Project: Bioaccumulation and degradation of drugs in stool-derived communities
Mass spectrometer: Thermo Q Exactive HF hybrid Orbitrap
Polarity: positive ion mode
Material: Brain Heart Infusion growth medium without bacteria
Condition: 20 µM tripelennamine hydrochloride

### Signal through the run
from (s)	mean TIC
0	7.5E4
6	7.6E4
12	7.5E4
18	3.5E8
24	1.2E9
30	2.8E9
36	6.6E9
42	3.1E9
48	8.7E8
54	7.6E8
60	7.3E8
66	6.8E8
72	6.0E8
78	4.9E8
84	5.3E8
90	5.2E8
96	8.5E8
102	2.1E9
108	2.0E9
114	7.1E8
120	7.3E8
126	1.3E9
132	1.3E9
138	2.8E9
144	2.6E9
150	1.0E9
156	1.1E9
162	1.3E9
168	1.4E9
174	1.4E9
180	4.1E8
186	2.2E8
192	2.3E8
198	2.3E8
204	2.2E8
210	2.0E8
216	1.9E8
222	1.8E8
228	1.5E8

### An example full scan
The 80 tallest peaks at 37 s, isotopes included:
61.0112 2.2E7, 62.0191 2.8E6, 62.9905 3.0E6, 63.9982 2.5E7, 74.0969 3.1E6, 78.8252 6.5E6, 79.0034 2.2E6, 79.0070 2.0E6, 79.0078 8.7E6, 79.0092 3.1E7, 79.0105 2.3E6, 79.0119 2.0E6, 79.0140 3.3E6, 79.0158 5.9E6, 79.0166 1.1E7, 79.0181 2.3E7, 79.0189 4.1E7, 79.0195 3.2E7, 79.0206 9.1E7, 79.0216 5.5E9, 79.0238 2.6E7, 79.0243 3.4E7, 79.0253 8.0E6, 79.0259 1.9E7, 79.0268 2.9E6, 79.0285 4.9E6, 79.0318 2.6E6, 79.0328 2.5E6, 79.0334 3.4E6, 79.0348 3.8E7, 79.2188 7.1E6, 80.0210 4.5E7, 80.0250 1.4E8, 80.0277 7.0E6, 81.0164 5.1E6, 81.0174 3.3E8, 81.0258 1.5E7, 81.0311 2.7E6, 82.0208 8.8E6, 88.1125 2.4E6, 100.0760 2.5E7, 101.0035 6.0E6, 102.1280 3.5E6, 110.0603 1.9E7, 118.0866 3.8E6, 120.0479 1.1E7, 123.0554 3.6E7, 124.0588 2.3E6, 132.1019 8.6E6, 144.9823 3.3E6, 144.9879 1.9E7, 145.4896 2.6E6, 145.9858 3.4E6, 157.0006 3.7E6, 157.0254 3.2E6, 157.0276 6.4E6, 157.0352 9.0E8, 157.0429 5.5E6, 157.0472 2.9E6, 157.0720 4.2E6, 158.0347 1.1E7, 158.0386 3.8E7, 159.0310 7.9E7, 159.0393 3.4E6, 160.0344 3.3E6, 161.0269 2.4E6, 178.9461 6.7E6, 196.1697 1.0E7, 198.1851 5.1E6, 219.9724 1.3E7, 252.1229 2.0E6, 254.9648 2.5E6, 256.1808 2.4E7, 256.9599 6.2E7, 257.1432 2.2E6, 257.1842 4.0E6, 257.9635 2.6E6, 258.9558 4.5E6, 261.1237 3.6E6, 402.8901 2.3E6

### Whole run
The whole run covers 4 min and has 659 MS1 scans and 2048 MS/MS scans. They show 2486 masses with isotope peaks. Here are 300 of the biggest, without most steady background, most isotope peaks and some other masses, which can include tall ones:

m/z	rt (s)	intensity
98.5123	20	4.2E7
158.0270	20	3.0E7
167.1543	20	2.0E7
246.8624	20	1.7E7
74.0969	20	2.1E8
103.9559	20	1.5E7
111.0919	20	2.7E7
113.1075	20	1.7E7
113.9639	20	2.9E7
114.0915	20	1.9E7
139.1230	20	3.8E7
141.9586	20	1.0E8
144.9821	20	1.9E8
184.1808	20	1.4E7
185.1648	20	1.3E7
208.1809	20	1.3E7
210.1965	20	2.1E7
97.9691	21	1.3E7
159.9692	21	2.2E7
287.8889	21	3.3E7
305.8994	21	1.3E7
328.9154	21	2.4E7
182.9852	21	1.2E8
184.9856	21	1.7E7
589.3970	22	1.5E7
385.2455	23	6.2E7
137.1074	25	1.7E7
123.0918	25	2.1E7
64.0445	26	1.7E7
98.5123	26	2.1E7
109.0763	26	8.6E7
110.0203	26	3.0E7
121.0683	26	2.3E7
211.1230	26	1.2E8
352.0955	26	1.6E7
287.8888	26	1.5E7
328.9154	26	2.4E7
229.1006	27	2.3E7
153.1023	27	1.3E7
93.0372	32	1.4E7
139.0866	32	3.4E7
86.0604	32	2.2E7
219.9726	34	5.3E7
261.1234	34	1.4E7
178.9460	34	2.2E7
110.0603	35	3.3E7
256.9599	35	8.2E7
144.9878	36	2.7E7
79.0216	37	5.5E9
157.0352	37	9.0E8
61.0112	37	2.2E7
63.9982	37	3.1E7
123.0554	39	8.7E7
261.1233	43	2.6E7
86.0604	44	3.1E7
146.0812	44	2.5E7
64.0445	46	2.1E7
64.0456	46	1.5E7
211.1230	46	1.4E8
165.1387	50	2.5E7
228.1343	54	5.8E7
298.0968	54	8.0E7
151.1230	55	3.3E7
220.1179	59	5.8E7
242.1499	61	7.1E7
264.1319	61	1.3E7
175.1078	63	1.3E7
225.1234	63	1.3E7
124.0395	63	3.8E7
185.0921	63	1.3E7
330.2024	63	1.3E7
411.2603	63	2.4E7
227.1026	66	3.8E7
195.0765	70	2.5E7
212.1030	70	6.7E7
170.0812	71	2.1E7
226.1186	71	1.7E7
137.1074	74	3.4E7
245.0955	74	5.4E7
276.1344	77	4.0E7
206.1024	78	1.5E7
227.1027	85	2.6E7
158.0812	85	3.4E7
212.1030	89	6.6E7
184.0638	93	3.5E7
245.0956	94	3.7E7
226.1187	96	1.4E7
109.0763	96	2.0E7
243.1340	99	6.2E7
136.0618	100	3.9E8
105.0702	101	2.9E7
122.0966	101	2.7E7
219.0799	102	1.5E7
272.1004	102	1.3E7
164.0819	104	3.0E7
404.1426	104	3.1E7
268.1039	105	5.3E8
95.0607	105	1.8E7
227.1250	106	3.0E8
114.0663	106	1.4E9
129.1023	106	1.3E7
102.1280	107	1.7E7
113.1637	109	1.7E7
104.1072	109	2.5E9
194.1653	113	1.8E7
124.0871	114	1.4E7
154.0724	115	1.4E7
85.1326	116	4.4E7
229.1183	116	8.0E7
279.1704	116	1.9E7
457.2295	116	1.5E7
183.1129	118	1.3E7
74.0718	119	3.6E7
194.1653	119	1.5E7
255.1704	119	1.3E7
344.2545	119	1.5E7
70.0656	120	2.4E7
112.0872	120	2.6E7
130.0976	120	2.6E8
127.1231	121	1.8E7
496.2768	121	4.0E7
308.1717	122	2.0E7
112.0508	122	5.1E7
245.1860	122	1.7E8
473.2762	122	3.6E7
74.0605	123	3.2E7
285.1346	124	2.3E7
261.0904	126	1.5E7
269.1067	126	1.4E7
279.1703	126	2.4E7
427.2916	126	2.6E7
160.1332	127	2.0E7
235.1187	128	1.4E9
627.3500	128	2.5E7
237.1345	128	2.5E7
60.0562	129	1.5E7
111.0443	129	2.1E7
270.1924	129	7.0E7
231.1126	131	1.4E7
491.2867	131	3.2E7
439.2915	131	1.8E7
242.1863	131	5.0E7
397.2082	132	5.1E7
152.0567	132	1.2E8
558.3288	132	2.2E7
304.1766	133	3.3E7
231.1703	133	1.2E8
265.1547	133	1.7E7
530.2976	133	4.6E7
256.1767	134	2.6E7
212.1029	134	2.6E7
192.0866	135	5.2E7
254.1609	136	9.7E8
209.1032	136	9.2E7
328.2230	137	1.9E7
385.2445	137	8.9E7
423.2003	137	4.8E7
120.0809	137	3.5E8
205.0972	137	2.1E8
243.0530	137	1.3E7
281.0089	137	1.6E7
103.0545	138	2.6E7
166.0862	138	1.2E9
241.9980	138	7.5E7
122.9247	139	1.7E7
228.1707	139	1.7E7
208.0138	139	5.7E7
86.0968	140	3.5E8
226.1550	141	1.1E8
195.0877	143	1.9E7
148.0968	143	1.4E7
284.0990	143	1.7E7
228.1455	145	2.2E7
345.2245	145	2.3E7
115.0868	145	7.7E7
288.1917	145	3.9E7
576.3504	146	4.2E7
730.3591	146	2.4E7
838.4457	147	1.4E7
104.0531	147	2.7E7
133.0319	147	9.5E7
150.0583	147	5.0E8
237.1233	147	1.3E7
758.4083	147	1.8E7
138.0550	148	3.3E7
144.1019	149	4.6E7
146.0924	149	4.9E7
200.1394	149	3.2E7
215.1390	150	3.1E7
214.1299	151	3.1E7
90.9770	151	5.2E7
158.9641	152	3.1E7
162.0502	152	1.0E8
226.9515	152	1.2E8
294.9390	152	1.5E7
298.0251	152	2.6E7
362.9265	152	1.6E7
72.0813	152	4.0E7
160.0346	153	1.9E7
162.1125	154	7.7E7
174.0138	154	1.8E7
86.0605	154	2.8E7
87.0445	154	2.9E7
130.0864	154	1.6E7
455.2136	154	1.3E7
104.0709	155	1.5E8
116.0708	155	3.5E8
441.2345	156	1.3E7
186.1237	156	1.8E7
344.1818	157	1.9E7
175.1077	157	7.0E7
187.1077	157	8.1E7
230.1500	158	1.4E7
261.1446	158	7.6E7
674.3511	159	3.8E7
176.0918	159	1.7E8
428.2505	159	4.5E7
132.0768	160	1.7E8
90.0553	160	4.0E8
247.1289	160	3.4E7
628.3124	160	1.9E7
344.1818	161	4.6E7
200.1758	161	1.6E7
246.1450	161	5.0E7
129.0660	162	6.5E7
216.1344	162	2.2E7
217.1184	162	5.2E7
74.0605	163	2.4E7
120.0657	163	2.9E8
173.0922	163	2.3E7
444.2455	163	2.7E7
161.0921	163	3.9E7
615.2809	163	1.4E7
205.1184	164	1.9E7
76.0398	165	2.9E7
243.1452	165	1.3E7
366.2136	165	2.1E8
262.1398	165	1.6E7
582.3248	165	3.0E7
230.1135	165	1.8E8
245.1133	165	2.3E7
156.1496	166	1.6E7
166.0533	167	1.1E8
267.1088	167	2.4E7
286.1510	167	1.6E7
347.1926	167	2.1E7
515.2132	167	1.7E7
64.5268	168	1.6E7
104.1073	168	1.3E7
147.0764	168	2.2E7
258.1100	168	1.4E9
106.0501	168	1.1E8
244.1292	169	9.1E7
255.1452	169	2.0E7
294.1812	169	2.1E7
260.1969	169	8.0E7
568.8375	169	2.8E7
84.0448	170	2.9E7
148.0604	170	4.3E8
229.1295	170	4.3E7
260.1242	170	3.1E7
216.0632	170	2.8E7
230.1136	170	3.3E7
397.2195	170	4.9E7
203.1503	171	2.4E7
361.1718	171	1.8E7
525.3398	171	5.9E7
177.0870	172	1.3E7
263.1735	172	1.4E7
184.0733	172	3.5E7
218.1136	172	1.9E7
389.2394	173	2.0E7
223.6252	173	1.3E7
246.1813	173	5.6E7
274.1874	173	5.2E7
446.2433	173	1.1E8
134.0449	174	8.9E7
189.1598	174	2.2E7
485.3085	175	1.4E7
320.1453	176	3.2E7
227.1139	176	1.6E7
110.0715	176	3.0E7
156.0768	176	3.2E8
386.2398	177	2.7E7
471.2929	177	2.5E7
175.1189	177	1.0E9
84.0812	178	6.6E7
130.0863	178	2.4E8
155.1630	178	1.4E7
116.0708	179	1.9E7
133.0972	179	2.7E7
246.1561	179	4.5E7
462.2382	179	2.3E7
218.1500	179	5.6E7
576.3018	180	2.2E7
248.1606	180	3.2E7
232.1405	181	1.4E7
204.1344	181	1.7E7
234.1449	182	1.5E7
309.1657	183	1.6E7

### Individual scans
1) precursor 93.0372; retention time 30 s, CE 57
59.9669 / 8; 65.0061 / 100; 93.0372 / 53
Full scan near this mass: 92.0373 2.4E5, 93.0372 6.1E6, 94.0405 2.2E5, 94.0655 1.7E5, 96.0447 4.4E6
[M+H]+ of C3H8OS; best candidate, uncertain: 1-methylsulfinylethane, CCS(C)=O. (p = 0.51).
Peak assignments:
- m/z 65.0061 CH5OS+
- m/z 93.0372 C3H9OS+ (precursor)
Ranked candidates for C3H8OS [M+H]+:
- 1-methylsulfinylethane, CCS(C)=O 0.51
- not listed 0.49

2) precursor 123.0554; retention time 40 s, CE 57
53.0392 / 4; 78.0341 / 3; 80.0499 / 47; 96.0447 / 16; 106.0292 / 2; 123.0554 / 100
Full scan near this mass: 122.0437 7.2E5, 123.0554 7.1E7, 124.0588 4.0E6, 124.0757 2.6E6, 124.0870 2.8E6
[M+H]+ of Nicotinamide (C6H6N2O); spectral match. NC(=O)c1cccnc1. Class: Organoheterocyclic compounds > Pyridines and derivatives.
Peak assignments:
- m/z 53.0392 C4H5+
- m/z 78.0341 C5H4N+
- m/z 80.0499 C5H6N+
- m/z 96.0447 C5H6NO+
- m/z 106.0292 C6H4NO+
- m/z 123.0554 C6H7N2O+ (precursor)

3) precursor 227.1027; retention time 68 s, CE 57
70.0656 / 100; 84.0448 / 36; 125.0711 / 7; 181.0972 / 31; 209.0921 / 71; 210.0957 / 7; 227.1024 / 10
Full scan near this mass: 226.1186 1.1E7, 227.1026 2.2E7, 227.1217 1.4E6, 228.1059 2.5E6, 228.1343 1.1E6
Tentatively Cyclo(Pro-Glu), O=C(O)CCC1NC(=O)C2CCCN2C1=O or a related isomer (C10H14N2O4, [M+H]+). (p = 0.64). Class: Carboxylic acids and derivatives.
Peak assignments:
- m/z 70.0656 C4H8N+
- m/z 84.0448 C4H6NO+
- m/z 125.0711 C6H9N2O+
- m/z 181.0972 C9H13N2O2+
- m/z 209.0921 C10H13N2O3+
- m/z 227.1024 C10H15N2O4+ (precursor)

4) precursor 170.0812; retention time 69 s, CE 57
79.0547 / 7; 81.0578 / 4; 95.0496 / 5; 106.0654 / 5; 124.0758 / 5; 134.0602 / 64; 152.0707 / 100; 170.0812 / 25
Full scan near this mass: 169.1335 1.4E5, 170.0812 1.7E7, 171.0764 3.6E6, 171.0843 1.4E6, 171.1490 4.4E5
C8H11NO3, seen as [M+H]+. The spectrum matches pyridoxine, n1cc(CO)c(CO)c(O)c1C (MSI level 2). Compound class: Organoheterocyclic compounds / Pyridines and derivatives.
Peak assignments:
- m/z 79.0547 C6H7+
- m/z 95.0496 C6H7O+
- m/z 106.0654 C7H8N+
- m/z 124.0758 C7H10NO+
- m/z 134.0602 C8H8NO+
- m/z 152.0707 C8H10NO2+
- m/z 170.0812 C8H12NO3+ (precursor)

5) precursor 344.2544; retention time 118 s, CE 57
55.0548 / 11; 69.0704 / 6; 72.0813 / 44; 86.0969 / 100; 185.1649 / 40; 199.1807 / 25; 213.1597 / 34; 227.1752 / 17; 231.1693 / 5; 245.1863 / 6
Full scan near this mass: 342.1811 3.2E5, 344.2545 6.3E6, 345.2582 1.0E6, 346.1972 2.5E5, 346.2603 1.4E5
Tentatively Val-Leu-Ile, CCC(C)C(NC(=O)C(CC(C)C)NC(=O)C(N)C(C)C)C(=O)O or a related isomer (C17H33N3O4, [M+H]+). (p = 0.51). Class: Polypeptides.
Peak assignments:
- m/z 55.0548 C4H7+
- m/z 69.0704 C5H9+
- m/z 72.0813 C4H10N+
- m/z 86.0969 C5H12N+
- m/z 185.1649 C10H21N2O+
- m/z 199.1807 C11H23N2O+
- m/z 213.1597 C11H21N2O2+
- m/z 227.1752 C12H23N2O2+
- m/z 245.1863 C12H25N2O3+

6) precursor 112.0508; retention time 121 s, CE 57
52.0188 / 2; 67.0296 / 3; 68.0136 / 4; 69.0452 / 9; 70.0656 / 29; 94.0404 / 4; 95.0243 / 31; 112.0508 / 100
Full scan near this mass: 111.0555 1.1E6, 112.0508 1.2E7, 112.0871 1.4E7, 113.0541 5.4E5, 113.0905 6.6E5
[M+H]+ of C4H5N3O, probably Cytosine, N=c1ccnc(O)[nH]1. (p = 0.81) Class: Diazines. The spectrum may be mixed.
Peak assignments:
- m/z 52.0188 C3H2N+
- m/z 67.0296 C3H3N2+
- m/z 68.0136 C3H2NO+
- m/z 69.0452 C3H5N2+
- m/z 94.0404 C4H4N3+
- m/z 95.0243 C4H3N2O+
- m/z 112.0508 C4H6N3O+ (precursor)
Ranked candidates for C4H5N3O [M+H]+:
- Cytosine, N=c1ccnc(O)[nH]1 0.81
- not listed 0.19

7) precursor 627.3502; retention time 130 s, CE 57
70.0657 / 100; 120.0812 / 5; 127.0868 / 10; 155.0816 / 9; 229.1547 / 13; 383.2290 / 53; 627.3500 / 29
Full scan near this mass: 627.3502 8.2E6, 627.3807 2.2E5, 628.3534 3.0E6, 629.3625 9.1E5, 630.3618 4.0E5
[M+H]+ of C32H46N6O7; probably Isoleucine, L-prolyl-phenylalanyl-prolylglycyl-prolyl-, CCC(C)C(NC(=O)C1CCCN1C(=O)CNC(=O)C1CCCN1C(=O)C(Cc1ccccc1)NC(=O)C1CCCN1)C(=O)O or a near isomer. (p = 0.73). Class: Polypeptides.
Peak assignments:
- m/z 70.0657 C4H8N+
- m/z 120.0812 C8H10N+
- m/z 127.0868 C6H11N2O+
- m/z 155.0816 C7H11N2O2+
- m/z 229.1547 C11H21N2O3+
- m/z 383.2290 C18H31N4O5+
- m/z 627.3500 C32H47N6O7+ (precursor)

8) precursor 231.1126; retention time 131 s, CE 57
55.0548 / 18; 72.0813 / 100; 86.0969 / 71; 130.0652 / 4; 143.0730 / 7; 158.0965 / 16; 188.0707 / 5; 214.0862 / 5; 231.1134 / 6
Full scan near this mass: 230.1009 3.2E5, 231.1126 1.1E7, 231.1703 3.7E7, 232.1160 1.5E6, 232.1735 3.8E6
[M+H]+ of C13H14N2O2, probably Tetrahydroharman-3-carboxylic acid, CC1NC(C(=O)O)Cc2c1[nH]c1ccccc21. (p = 0.76) The spectrum may be mixed.
Peak assignments:
- m/z 55.0548 C4H7+
- m/z 72.0813 C4H10N+
- m/z 130.0652 C9H8N+ indolylmethyl (quinolinium)
- m/z 158.0965 C11H12N+
- m/z 188.0707 C11H10NO2+
- m/z 214.0862 C13H12NO2+
- m/z 231.1134 C13H15N2O2+ (precursor)
Ranked candidates for C13H14N2O2 [M+H]+:
- Tetrahydroharman-3-carboxylic acid, CC1NC(C(=O)O)Cc2c1[nH]c1ccccc21 0.76
- CC1c2c([nH]c3ccccc23)CNC1C(=O)O 0.04
- not listed 0.20

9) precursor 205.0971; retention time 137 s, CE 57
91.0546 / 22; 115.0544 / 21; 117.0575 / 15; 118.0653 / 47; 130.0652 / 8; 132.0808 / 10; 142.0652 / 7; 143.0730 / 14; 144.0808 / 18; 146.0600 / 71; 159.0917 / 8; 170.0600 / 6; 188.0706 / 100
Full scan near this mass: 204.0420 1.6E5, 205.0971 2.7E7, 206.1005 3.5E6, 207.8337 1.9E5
Putatively Tryptophan (C11H12N2O2, [M+H]+): c1ccc2c(CC(N)C(=O)O)c[nH]c2c1. Compound class: Organoheterocyclic compounds > Indoles and derivatives.
Peak assignments:
- m/z 91.0546 C7H7+
- m/z 115.0544 C9H7+
- m/z 117.0575 C8H7N+•
- m/z 118.0653 C8H8N+ (piece *c1c[nH]c2ccccc12)
- m/z 130.0652 C9H8N+ indolylmethyl (quinolinium)
- m/z 132.0808 C9H10N+ (piece *Cc1c[nH]c2ccccc12)
- m/z 142.0652 C10H8N+
- m/z 143.0730 C10H9N+•
- m/z 144.0808 C10H10N+
- m/z 146.0600 C9H8NO+
- m/z 159.0917 C10H11N2+ tryptophan immonium
- m/z 170.0600 C11H8NO+
- m/z 188.0706 C11H10NO2+

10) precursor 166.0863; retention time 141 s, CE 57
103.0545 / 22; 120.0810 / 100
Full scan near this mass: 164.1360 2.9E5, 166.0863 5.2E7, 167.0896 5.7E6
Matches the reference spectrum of Phenylalanine. Formula C9H11NO2, ion [M+H]+, structure NC(Cc1ccccc1)C(=O)O. (Organic acids and derivatives / Carboxylic acids and derivatives).
Peak assignments:
- m/z 103.0545 C8H7+
- m/z 120.0810 C8H10N+

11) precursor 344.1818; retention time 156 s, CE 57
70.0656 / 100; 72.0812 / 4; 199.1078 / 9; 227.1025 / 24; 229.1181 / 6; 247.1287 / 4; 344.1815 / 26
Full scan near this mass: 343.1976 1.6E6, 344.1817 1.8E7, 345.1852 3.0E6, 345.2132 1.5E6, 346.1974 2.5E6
[M+H]+ of C15H25N3O6; probably Pro-Glu-Val, CC(C)C(NC(=O)C(CCC(=O)O)NC(=O)C1CCCN1)C(=O)O or a near isomer. (p = 0.77). Class: Carboxylic acids and derivatives.
Peak assignments:
- m/z 70.0656 C4H8N+
- m/z 72.0812 C4H10N+
- m/z 199.1078 C9H15N2O3+
- m/z 227.1025 C10H15N2O4+
- m/z 229.1181 C10H17N2O4+
- m/z 247.1287 C10H19N2O5+
- m/z 344.1815 C15H26N3O6+ (precursor)

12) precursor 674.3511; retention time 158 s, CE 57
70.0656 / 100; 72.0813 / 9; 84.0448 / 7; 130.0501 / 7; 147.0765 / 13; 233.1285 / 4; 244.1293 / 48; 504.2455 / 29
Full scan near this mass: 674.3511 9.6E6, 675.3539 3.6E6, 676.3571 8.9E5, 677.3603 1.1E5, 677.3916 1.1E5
Tentatively CC(N)C(=O)NC(C(=O)N1CCCC1C(=O)NC(Cc1ccc(O)cc1)C(=O)N1CCCC1C(=O)NC(CCC(N)=O)C(=O)O)C(C)C or a related isomer (C32H47N7O9, [M+H]+). (p = 0.55). Class: Carboxylic acids and derivatives.
Peak assignments:
- m/z 70.0656 C4H8N+
- m/z 72.0813 C4H10N+
- m/z 84.0448 C4H6NO+
- m/z 130.0501 C5H8NO3+
- m/z 147.0765 C5H11N2O3+
- m/z 233.1285 C13H17N2O2+
- m/z 244.1293 C10H18N3O4+
- m/z 504.2455 C24H34N5O7+

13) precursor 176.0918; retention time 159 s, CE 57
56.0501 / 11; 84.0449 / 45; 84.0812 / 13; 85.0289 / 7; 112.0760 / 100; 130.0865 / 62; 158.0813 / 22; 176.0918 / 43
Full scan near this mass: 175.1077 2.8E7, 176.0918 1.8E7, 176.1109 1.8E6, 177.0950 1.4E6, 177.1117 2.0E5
Level 2: C7H13NO4 | [M+H]+ | C(CCC(=O)O)(NCC)C(=O)O.
Peak assignments:
- m/z 84.0449 C4H6NO+
- m/z 84.0812 C5H10N+
- m/z 85.0289 C4H5O2+
- m/z 112.0760 C6H10NO+
- m/z 130.0865 C6H12NO2+
- m/z 158.0813 C7H12NO3+
- m/z 176.0918 C7H14NO4+ (precursor)

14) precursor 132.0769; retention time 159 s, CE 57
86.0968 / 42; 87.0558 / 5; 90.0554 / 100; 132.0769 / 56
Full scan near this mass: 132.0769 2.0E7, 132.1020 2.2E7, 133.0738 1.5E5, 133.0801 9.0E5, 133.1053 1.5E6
[M+H]+ of C4H9N3O2, probably Creatine, CN(CC(=O)O)C(=N)N. (p = 0.88) Class: Carboxylic acids and derivatives. The spectrum may be mixed.
Peak assignments:
- m/z 87.0558 C3H7N2O+
- m/z 90.0554 C3H8NO2+
- m/z 132.0769 C4H10N3O2+ (precursor)
Ranked candidates for C4H9N3O2 [M+H]+:
- Creatine, CN(CC(=O)O)C(=N)N 0.88
- not listed 0.12

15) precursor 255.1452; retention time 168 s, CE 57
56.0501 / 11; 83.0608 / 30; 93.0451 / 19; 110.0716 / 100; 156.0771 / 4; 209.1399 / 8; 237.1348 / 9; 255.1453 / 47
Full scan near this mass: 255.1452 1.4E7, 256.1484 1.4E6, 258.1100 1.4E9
C11H18N4O3, [M+H]+: histidyl-dl-valine or an isomer (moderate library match). CC(C)C(NC(=O)C(N)Cc1c[nH]cn1)C(=O)O. (Carboxylic acids and derivatives).
Peak assignments:
- m/z 83.0608 C4H7N2+
- m/z 93.0451 C5H5N2+
- m/z 110.0716 C5H8N3+
- m/z 156.0771 C6H10N3O2+
- m/z 209.1399 C10H17N4O+
- m/z 237.1348 C11H17N4O2+
- m/z 255.1453 C11H19N4O3+ (precursor)

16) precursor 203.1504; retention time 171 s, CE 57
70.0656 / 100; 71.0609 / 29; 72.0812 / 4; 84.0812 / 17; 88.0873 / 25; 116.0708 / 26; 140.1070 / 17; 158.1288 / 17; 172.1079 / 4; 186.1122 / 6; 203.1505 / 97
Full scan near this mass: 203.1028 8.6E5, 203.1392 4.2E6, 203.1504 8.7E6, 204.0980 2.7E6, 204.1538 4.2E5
[M+H]+ of C8H18N4O2; best candidate, uncertain: Symmetric dimethylarginine, CN=C(NC)NCCCC(N)C(=O)O. (p = 0.63). Class: Carboxylic acids and derivatives.
Peak assignments:
- m/z 70.0656 C4H8N+
- m/z 71.0609 C3H7N2+
- m/z 72.0812 C4H10N+
- m/z 84.0812 C5H10N+
- m/z 88.0873 C3H10N3+
- m/z 116.0708 C5H10NO2+
- m/z 158.1288 C7H16N3O+
- m/z 172.1079 C7H14N3O2+
- m/z 203.1505 C8H19N4O2+ (precursor)
Ranked candidates for C8H18N4O2 [M+H]+:
- Symmetric dimethylarginine, CN=C(NC)NCCCC(N)C(=O)O 0.63
- N,N-dimethylarginine, [H]N=C(NCCCC(N)C(=O)O)N(C)C 0.03
- not listed 0.34

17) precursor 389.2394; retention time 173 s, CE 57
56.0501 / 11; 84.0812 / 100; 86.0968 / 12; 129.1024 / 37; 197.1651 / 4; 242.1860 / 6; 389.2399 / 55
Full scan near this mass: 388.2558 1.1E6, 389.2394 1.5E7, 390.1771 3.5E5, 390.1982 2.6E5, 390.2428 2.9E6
Tentatively Lys-Ile-Glu, CCC(C)C(NC(=O)C(N)CCCCN)C(=O)NC(CCC(=O)O)C(=O)O or a related isomer (C17H32N4O6, [M+H]+). (p = 0.51). Class: Polypeptides.
Peak assignments:
- m/z 56.0501 C3H6N+
- m/z 84.0812 C5H10N+
- m/z 86.0968 C5H12N+
- m/z 129.1024 C6H13N2O+
- m/z 197.1651 C11H21N2O+
- m/z 389.2399 C17H33N4O6+ (precursor)
Ranked candidates for C17H32N4O6 [M+H]+:
- Lys-Ile-Glu, CCC(C)C(NC(=O)C(N)CCCCN)C(=O)NC(CCC(=O)O)C(=O)O 0.30
- Lys-Leu-Glu, CC(C)CC(NC(=O)C(N)CCCCN)C(=O)NC(CCC(=O)O)C(=O)O 0.11
- not listed 0.59

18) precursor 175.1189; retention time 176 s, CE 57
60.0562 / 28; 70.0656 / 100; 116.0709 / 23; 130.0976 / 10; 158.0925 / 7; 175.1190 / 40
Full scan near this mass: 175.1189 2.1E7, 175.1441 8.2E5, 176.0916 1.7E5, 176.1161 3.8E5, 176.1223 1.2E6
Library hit: Arginine; C6H14N4O2; [M+H]+; NC(CCCNC(=N)N)C(=O)O. Class: Carboxylic acids and derivatives.
Peak assignments:
- m/z 70.0656 C4H8N+
- m/z 116.0709 C5H10NO2+ (piece *CCCC(N)C(=O)O)
- m/z 130.0976 C5H12N3O+
- m/z 158.0925 C6H12N3O2+
- m/z 175.1190 C6H15N4O2+ (precursor)

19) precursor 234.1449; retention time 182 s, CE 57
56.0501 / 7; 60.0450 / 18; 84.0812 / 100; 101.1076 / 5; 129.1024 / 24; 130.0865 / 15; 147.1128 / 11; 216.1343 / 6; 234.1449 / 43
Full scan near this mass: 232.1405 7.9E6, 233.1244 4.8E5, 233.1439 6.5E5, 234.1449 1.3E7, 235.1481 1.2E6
[M+H]+ of C9H19N3O4; probably Seryl-lysine, NCCCCC(NC(=O)C(N)CO)C(=O)O or a near isomer. (p = 0.78). Class: Carboxylic acids and derivatives.
Peak assignments:
- m/z 56.0501 C3H6N+
- m/z 60.0450 C2H6NO+
- m/z 84.0812 C5H10N+
- m/z 101.1076 C5H13N2+
- m/z 129.1024 C6H13N2O+
- m/z 130.0865 C6H12NO2+
- m/z 147.1128 C6H15N2O2+
- m/z 216.1343 C9H18N3O3+
- m/z 234.1449 C9H20N3O4+ (precursor)

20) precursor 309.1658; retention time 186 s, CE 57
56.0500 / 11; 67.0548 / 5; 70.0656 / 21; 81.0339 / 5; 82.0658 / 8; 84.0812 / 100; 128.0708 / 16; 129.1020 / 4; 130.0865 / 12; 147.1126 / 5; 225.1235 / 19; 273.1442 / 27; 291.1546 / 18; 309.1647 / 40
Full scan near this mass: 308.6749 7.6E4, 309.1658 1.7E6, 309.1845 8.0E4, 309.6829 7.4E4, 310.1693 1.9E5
Level 3: C12H24N2O7 | [M+H]+ | fructosyl-lysine or isomer | NC(CCCCNCC(=O)C(O)C(O)C(O)CO)C(=O)O. Belongs to Carboxylic acids and derivatives.
Peak assignments:
- m/z 56.0500 C3H6N+
- m/z 67.0548 C5H7+
- m/z 70.0656 C4H8N+
- m/z 81.0339 C5H5O+
- m/z 82.0658 C5H8N+
- m/z 84.0812 C5H10N+
- m/z 128.0708 C6H10NO2+
- m/z 130.0865 C6H12NO2+
- m/z 147.1126 C6H15N2O2+
- m/z 225.1235 C11H17N2O3+
- m/z 309.1647 C12H25N2O7+ (precursor)

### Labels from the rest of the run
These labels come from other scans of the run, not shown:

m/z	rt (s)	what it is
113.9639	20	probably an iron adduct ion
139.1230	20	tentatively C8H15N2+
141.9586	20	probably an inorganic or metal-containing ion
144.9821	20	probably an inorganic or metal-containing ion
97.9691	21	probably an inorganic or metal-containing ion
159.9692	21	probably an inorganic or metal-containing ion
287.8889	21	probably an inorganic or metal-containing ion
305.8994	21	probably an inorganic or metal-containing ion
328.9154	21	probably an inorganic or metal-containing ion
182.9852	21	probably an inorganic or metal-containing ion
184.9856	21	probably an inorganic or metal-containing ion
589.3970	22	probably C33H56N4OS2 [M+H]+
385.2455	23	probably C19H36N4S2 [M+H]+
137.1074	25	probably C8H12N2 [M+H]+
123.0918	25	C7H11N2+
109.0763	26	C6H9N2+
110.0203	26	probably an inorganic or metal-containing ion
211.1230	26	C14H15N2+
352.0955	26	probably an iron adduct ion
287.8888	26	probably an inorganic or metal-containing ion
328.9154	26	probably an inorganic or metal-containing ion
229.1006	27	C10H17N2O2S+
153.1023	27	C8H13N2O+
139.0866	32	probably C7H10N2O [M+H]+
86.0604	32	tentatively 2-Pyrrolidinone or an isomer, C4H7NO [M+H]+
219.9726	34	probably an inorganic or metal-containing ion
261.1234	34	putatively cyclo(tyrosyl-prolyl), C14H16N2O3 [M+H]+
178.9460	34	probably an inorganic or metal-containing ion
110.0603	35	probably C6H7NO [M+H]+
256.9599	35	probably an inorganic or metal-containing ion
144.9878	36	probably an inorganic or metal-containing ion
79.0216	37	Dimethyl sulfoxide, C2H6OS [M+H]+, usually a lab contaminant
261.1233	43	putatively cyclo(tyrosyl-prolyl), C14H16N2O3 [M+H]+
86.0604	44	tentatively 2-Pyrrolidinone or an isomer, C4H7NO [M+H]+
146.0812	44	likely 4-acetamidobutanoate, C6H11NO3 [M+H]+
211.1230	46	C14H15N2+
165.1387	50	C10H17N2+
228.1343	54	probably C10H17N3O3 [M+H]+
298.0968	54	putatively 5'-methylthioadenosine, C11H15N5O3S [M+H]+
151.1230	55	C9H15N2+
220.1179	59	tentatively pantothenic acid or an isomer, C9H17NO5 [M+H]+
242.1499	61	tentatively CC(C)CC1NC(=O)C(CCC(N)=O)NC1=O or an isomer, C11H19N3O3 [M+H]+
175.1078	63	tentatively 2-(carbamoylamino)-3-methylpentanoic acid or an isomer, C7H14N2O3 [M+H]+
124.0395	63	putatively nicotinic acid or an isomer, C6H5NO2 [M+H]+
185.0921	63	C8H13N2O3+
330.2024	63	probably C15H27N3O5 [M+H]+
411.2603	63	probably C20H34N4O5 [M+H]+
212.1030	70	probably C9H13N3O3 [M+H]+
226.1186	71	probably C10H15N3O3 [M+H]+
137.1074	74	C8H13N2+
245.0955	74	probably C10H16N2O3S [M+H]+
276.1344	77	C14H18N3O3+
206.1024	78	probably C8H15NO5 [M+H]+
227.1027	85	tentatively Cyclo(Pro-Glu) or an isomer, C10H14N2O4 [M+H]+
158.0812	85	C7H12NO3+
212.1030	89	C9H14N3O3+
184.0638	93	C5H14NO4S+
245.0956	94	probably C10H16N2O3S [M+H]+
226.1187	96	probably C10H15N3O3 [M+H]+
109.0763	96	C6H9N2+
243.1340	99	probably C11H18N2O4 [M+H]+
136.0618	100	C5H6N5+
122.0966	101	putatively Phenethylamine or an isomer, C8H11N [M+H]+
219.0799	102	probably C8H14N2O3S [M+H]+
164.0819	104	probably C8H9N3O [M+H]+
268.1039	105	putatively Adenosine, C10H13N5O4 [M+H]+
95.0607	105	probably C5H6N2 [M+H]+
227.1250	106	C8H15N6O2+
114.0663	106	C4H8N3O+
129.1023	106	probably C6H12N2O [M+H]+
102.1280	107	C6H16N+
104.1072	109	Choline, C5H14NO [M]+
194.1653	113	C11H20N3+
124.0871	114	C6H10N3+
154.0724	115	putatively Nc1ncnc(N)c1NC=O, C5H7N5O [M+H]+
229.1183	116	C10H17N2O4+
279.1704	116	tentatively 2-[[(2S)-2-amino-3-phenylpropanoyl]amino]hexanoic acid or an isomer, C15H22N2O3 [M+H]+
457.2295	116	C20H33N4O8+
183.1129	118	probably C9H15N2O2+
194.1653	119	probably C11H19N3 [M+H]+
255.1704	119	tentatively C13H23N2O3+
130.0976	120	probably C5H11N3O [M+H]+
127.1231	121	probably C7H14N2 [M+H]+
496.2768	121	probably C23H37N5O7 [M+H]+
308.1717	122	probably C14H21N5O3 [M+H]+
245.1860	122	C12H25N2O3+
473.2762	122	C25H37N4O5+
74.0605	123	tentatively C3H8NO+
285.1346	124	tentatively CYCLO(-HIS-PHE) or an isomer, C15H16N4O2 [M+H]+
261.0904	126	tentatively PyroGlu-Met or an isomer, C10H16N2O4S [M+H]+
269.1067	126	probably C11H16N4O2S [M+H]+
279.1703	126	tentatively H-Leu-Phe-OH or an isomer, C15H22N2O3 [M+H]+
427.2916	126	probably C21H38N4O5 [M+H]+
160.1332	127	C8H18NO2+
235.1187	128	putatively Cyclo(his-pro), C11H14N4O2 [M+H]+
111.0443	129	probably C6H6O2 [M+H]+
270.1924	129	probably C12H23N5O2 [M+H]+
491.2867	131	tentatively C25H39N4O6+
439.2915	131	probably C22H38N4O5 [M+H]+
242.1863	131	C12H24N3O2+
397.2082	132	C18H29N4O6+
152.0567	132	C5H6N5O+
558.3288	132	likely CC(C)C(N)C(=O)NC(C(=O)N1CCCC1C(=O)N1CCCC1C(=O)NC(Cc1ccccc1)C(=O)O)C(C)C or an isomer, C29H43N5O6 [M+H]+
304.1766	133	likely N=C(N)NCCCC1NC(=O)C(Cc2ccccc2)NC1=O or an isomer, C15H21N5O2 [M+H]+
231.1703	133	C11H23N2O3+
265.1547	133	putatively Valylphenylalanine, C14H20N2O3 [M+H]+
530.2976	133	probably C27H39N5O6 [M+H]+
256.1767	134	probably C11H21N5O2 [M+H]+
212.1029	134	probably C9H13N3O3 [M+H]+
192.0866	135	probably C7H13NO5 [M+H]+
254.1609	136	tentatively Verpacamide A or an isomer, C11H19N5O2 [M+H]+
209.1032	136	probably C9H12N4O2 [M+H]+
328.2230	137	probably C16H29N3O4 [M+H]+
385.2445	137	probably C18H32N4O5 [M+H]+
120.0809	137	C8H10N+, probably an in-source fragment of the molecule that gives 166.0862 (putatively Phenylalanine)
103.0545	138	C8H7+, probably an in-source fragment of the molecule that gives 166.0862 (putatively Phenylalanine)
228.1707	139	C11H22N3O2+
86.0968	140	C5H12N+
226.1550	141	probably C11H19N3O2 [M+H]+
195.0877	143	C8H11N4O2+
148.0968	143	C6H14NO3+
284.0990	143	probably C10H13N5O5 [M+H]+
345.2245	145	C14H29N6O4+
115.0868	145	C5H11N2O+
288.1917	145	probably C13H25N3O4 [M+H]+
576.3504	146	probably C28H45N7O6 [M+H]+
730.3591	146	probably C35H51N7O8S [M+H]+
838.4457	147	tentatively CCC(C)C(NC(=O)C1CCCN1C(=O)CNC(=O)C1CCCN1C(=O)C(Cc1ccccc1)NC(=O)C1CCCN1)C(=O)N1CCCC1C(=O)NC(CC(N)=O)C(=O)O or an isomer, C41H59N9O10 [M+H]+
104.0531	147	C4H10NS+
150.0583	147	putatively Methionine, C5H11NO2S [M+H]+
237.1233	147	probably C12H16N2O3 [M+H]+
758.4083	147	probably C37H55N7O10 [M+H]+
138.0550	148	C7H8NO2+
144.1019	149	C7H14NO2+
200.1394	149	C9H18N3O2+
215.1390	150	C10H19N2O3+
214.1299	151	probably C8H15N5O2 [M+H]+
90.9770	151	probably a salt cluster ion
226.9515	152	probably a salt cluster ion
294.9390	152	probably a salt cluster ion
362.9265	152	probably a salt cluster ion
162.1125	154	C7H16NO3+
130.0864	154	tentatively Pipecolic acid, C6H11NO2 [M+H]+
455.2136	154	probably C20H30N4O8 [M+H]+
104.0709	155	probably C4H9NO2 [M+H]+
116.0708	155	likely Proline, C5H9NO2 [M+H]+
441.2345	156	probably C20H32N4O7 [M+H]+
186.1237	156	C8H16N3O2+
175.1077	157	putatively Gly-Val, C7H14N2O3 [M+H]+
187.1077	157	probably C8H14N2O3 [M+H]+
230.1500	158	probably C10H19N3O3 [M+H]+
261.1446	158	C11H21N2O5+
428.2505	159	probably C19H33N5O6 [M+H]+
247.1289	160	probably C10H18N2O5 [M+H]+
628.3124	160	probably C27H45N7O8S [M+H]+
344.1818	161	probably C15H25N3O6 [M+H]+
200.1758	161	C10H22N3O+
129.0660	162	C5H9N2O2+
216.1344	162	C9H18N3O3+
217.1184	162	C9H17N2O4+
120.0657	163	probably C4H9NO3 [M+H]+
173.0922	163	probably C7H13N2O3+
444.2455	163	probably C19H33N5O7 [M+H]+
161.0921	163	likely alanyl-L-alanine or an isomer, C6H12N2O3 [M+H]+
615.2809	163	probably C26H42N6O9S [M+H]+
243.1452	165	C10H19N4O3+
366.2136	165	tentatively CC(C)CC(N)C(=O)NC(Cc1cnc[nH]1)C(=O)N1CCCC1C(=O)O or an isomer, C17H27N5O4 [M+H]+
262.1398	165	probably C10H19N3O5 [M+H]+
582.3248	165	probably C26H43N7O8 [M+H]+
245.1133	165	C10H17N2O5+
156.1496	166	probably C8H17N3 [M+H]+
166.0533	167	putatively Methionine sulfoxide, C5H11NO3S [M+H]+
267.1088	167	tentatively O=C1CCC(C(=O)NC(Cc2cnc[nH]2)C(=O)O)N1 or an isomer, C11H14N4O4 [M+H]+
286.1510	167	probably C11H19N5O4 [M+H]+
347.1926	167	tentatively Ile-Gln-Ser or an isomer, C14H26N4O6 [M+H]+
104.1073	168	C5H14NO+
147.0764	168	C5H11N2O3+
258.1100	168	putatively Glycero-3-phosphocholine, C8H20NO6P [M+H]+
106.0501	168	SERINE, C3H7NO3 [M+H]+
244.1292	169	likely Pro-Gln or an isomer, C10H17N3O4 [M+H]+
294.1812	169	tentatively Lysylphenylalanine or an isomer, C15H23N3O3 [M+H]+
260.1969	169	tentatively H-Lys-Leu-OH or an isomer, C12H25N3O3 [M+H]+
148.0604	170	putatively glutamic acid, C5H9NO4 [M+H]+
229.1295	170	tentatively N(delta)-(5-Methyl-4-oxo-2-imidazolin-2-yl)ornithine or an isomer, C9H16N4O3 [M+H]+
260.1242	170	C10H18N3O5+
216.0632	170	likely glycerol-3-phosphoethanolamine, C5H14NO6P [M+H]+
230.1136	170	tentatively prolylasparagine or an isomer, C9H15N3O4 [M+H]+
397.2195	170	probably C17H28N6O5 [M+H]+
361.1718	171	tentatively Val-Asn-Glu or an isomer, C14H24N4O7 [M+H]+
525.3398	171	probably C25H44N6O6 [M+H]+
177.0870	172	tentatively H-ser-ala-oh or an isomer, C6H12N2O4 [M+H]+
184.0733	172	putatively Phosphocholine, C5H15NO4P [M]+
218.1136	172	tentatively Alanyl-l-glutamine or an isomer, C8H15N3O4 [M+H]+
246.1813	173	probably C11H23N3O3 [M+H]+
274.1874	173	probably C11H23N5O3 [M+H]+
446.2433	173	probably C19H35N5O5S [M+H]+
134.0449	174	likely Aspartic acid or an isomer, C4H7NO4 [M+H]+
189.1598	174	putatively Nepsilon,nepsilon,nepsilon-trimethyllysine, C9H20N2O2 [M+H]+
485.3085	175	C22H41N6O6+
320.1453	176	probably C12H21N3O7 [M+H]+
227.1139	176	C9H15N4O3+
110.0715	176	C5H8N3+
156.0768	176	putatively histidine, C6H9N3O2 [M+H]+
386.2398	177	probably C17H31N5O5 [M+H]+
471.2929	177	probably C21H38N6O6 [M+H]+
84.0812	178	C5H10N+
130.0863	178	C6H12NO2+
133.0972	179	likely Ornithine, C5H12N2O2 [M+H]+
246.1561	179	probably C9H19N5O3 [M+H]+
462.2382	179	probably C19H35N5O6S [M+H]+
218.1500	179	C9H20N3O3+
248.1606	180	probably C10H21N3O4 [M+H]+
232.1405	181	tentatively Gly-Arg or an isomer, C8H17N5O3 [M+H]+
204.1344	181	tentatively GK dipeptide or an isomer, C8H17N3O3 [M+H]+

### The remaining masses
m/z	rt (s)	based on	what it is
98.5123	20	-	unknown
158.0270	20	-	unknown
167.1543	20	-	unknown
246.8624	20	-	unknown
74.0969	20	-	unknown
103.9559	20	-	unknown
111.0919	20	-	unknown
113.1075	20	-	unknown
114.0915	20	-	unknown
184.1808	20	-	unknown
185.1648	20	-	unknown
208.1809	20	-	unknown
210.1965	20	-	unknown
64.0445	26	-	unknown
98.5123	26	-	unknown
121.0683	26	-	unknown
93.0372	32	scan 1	tentatively 1-methylsulfinylethane, C3H8OS [M+H]+
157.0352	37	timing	probably [2M+H]+ of the molecule that gives 79.0216 (Dimethyl sulfoxide), usually a lab contaminant
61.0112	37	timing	probably [M+H-H2O]+ of the molecule that gives 79.0216 (Dimethyl sulfoxide), usually a lab contaminant
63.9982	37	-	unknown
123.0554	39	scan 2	putatively Nicotinamide, C6H6N2O [M+H]+
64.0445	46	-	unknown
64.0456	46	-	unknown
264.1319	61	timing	probably [M+Na]+ of the molecule that gives 242.1499 (tentatively CC(C)CC1NC(=O)C(CCC(N)=O)NC1=O or an isomer)
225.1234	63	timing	probably [M+H-NH3]+ of the molecule that gives 242.1499 (tentatively CC(C)CC1NC(=O)C(CCC(N)=O)NC1=O or an isomer)
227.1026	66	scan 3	tentatively Cyclo(Pro-Glu) or an isomer, C10H14N2O4 [M+H]+
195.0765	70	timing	probably [M+H-NH3]+ of the molecule that gives 212.1030 (C9H13N3O3)
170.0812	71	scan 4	putatively pyridoxine, C8H11NO3 [M+H]+
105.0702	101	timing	probably [M+H-NH3]+ of the molecule that gives 122.0966 (putatively Phenethylamine or an isomer)
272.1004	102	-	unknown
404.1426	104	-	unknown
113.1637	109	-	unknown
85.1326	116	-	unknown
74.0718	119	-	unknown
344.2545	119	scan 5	tentatively Val-Leu-Ile or an isomer, C17H33N3O4 [M+H]+
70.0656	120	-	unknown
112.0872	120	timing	probably [M+H-H2O]+ of the molecule that gives 130.0976 (C5H11N3O)
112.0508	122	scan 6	likely Cytosine, C4H5N3O [M+H]+ (the spectrum may be mixed)
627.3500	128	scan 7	likely Isoleucine, L-prolyl-phenylalanyl-prolylglycyl-prolyl- or an isomer, C32H46N6O7 [M+H]+
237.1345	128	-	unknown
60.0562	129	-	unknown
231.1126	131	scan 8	likely Tetrahydroharman-3-carboxylic acid, C13H14N2O2 [M+H]+ (the spectrum may be mixed)
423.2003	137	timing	probably [M+K]+ of the molecule that gives 385.2445 (C18H32N4O5)
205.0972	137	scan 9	putatively Tryptophan, C11H12N2O2 [M+H]+
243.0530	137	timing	probably [M+K]+ of the molecule that gives 205.0972 (putatively Tryptophan)
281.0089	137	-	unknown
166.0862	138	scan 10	putatively Phenylalanine, C9H11NO2 [M+H]+
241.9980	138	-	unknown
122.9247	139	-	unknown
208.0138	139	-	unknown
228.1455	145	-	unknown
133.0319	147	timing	probably [M+H-NH3]+ of the molecule that gives 150.0583 (putatively Methionine)
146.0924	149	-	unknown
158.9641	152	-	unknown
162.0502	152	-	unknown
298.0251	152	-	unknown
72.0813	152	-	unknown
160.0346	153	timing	probably [M+2Na-H]+ of the molecule that gives 116.0708 (likely Proline)
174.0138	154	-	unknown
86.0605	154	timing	probably [M+H-H2O]+ of the molecule that gives 104.0709 (C4H9NO2)
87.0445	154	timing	probably [M+H-NH3]+ of the molecule that gives 104.0709 (C4H9NO2)
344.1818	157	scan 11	likely Pro-Glu-Val or an isomer, C15H25N3O6 [M+H]+
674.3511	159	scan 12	tentatively CC(N)C(=O)NC(C(=O)N1CCCC1C(=O)NC(Cc1ccc(O)cc1)C(=O)N1CCCC1C(=O)NC(CCC(N)=O)C(=O)O)C(C)C or an isomer, C32H47N7O9 [M+H]+
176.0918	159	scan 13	putatively CCNC(CCC(=O)O)C(=O)O, C7H13NO4 [M+H]+
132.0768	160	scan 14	likely Creatine, C4H9N3O2 [M+H]+ (the spectrum may be mixed)
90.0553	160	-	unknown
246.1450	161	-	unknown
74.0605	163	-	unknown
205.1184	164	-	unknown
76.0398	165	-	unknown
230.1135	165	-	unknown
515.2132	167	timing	probably [2M+H]+ of the molecule that gives 258.1100 (putatively Glycero-3-phosphocholine)
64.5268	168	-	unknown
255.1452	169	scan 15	tentatively histidyl-dl-valine or an isomer, C11H18N4O3 [M+H]+
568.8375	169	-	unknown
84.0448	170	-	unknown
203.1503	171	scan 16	tentatively Symmetric dimethylarginine, C8H18N4O2 [M+H]+
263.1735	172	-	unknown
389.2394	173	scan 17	tentatively Lys-Ile-Glu or an isomer, C17H32N4O6 [M+H]+
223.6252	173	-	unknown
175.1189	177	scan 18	putatively Arginine, C6H14N4O2 [M+H]+
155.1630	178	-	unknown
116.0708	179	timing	probably [M+H-NH3]+ of the molecule that gives 133.0972 (likely Ornithine)
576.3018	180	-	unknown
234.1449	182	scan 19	likely Seryl-lysine or an isomer, C9H19N3O4 [M+H]+
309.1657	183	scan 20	tentatively fructosyl-lysine or an isomer, C12H24N2O7 [M+H]+

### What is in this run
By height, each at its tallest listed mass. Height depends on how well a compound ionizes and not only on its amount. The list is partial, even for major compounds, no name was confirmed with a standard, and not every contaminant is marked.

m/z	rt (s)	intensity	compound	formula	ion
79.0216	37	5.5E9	Dimethyl sulfoxide, usually a lab contaminant	C2H6OS	[M+H]+
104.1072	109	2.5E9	Choline	C5H14NO	[M]+
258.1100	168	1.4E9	putatively Glycero-3-phosphocholine	C8H20NO6P	[M+H]+
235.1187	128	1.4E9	putatively Cyclo(his-pro)	C11H14N4O2	[M+H]+
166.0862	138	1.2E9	putatively Phenylalanine	C9H11NO2	[M+H]+
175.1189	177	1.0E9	putatively Arginine	C6H14N4O2	[M+H]+
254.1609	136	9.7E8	tentatively Verpacamide A or an isomer	C11H19N5O2	[M+H]+
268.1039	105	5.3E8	putatively Adenosine	C10H13N5O4	[M+H]+
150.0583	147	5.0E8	putatively Methionine	C5H11NO2S	[M+H]+
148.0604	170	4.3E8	putatively glutamic acid	C5H9NO4	[M+H]+
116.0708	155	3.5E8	likely Proline	C5H9NO2	[M+H]+
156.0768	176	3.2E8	putatively histidine	C6H9N3O2	[M+H]+
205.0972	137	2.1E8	putatively Tryptophan	C11H12N2O2	[M+H]+
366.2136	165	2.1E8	tentatively CC(C)CC(N)C(=O)NC(Cc1cnc[nH]1)C(=O)N1CCCC1C(=O)O or an isomer	C17H27N5O4	[M+H]+
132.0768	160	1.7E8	likely Creatine (the spectrum may be mixed)	C4H9N3O2	[M+H]+
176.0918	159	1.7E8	putatively CCNC(CCC(=O)O)C(=O)O	C7H13NO4	[M+H]+
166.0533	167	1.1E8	putatively Methionine sulfoxide	C5H11NO3S	[M+H]+
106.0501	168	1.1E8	SERINE	C3H7NO3	[M+H]+
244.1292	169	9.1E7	likely Pro-Gln or an isomer	C10H17N3O4	[M+H]+
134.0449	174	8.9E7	likely Aspartic acid or an isomer	C4H7NO4	[M+H]+
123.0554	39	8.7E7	putatively Nicotinamide	C6H6N2O	[M+H]+
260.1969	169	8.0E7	tentatively H-Lys-Leu-OH or an isomer	C12H25N3O3	[M+H]+
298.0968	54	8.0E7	putatively 5'-methylthioadenosine	C11H15N5O3S	[M+H]+
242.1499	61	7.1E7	tentatively CC(C)CC1NC(=O)C(CCC(N)=O)NC1=O or an isomer	C11H19N3O3	[M+H]+
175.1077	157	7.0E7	putatively Gly-Val	C7H14N2O3	[M+H]+
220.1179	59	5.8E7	tentatively pantothenic acid or an isomer	C9H17NO5	[M+H]+
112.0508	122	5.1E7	likely Cytosine (the spectrum may be mixed)	C4H5N3O	[M+H]+
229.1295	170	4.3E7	tentatively N(delta)-(5-Methyl-4-oxo-2-imidazolin-2-yl)ornithine or an isomer	C9H16N4O3	[M+H]+
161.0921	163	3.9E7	likely alanyl-L-alanine or an isomer	C6H12N2O3	[M+H]+
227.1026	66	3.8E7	tentatively Cyclo(Pro-Glu) or an isomer	C10H14N2O4	[M+H]+
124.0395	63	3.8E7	putatively nicotinic acid or an isomer	C6H5NO2	[M+H]+
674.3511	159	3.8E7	tentatively CC(N)C(=O)NC(C(=O)N1CCCC1C(=O)NC(Cc1ccc(O)cc1)C(=O)N1CCCC1C(=O)NC(CCC(N)=O)C(=O)O)C(C)C or an isomer	C32H47N7O9	[M+H]+
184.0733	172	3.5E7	putatively Phosphocholine	C5H15NO4P	[M]+
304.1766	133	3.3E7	likely N=C(N)NCCCC1NC(=O)C(Cc2ccccc2)NC1=O or an isomer	C15H21N5O2	[M+H]+
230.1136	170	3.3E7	tentatively prolylasparagine or an isomer	C9H15N3O4	[M+H]+
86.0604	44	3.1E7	tentatively 2-Pyrrolidinone or an isomer	C4H7NO	[M+H]+
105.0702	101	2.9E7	putatively Phenethylamine or an isomer	C8H11N	probably [M+H-NH3]+
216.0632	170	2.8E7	likely glycerol-3-phosphoethanolamine	C5H14NO6P	[M+H]+
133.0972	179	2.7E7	likely Ornithine	C5H12N2O2	[M+H]+
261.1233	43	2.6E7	putatively cyclo(tyrosyl-prolyl)	C14H16N2O3	[M+H]+
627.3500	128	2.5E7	likely Isoleucine, L-prolyl-phenylalanyl-prolylglycyl-prolyl- or an isomer	C32H46N6O7	[M+H]+
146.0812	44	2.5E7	likely 4-acetamidobutanoate	C6H11NO3	[M+H]+
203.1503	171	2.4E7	tentatively Symmetric dimethylarginine	C8H18N4O2	[M+H]+
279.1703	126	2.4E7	tentatively H-Leu-Phe-OH or an isomer	C15H22N2O3	[M+H]+
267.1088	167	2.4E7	tentatively O=C1CCC(C(=O)NC(Cc2cnc[nH]2)C(=O)O)N1 or an isomer	C11H14N4O4	[M+H]+
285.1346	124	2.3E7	tentatively CYCLO(-HIS-PHE) or an isomer	C15H16N4O2	[M+H]+
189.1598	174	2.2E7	putatively Nepsilon,nepsilon,nepsilon-trimethyllysine	C9H20N2O2	[M+H]+
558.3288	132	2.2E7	likely CC(C)C(N)C(=O)NC(C(=O)N1CCCC1C(=O)N1CCCC1C(=O)NC(Cc1ccccc1)C(=O)O)C(C)C or an isomer	C29H43N5O6	[M+H]+
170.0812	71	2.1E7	putatively pyridoxine	C8H11NO3	[M+H]+
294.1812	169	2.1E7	tentatively Lysylphenylalanine or an isomer	C15H23N3O3	[M+H]+
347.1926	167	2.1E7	tentatively Ile-Gln-Ser or an isomer	C14H26N4O6	[M+H]+
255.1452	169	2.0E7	tentatively histidyl-dl-valine or an isomer	C11H18N4O3	[M+H]+
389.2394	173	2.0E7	tentatively Lys-Ile-Glu or an isomer	C17H32N4O6	[M+H]+
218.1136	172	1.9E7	tentatively Alanyl-l-glutamine or an isomer	C8H15N3O4	[M+H]+
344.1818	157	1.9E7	likely Pro-Glu-Val or an isomer	C15H25N3O6	[M+H]+
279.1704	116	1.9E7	tentatively 2-[[(2S)-2-amino-3-phenylpropanoyl]amino]hexanoic acid or an isomer	C15H22N2O3	[M+H]+
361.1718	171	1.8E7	tentatively Val-Asn-Glu or an isomer	C14H24N4O7	[M+H]+
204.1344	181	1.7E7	tentatively GK dipeptide or an isomer	C8H17N3O3	[M+H]+
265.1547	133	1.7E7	putatively Valylphenylalanine	C14H20N2O3	[M+H]+
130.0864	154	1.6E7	tentatively Pipecolic acid	C6H11NO2	[M+H]+
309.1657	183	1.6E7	tentatively fructosyl-lysine or an isomer	C12H24N2O7	[M+H]+
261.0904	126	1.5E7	tentatively PyroGlu-Met or an isomer	C10H16N2O4S	[M+H]+
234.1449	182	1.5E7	likely Seryl-lysine or an isomer	C9H19N3O4	[M+H]+
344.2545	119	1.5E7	tentatively Val-Leu-Ile or an isomer	C17H33N3O4	[M+H]+
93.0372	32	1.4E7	tentatively 1-methylsulfinylethane	C3H8OS	[M+H]+
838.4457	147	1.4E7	tentatively CCC(C)C(NC(=O)C1CCCN1C(=O)CNC(=O)C1CCCN1C(=O)C(Cc1ccccc1)NC(=O)C1CCCN1)C(=O)N1CCCC1C(=O)NC(CC(N)=O)C(=O)O or an isomer	C41H59N9O10	[M+H]+
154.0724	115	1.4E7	putatively Nc1ncnc(N)c1NC=O	C5H7N5O	[M+H]+
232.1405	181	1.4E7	tentatively Gly-Arg or an isomer	C8H17N5O3	[M+H]+
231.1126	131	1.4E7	likely Tetrahydroharman-3-carboxylic acid (the spectrum may be mixed)	C13H14N2O2	[M+H]+
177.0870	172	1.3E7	tentatively H-ser-ala-oh or an isomer	C6H12N2O4	[M+H]+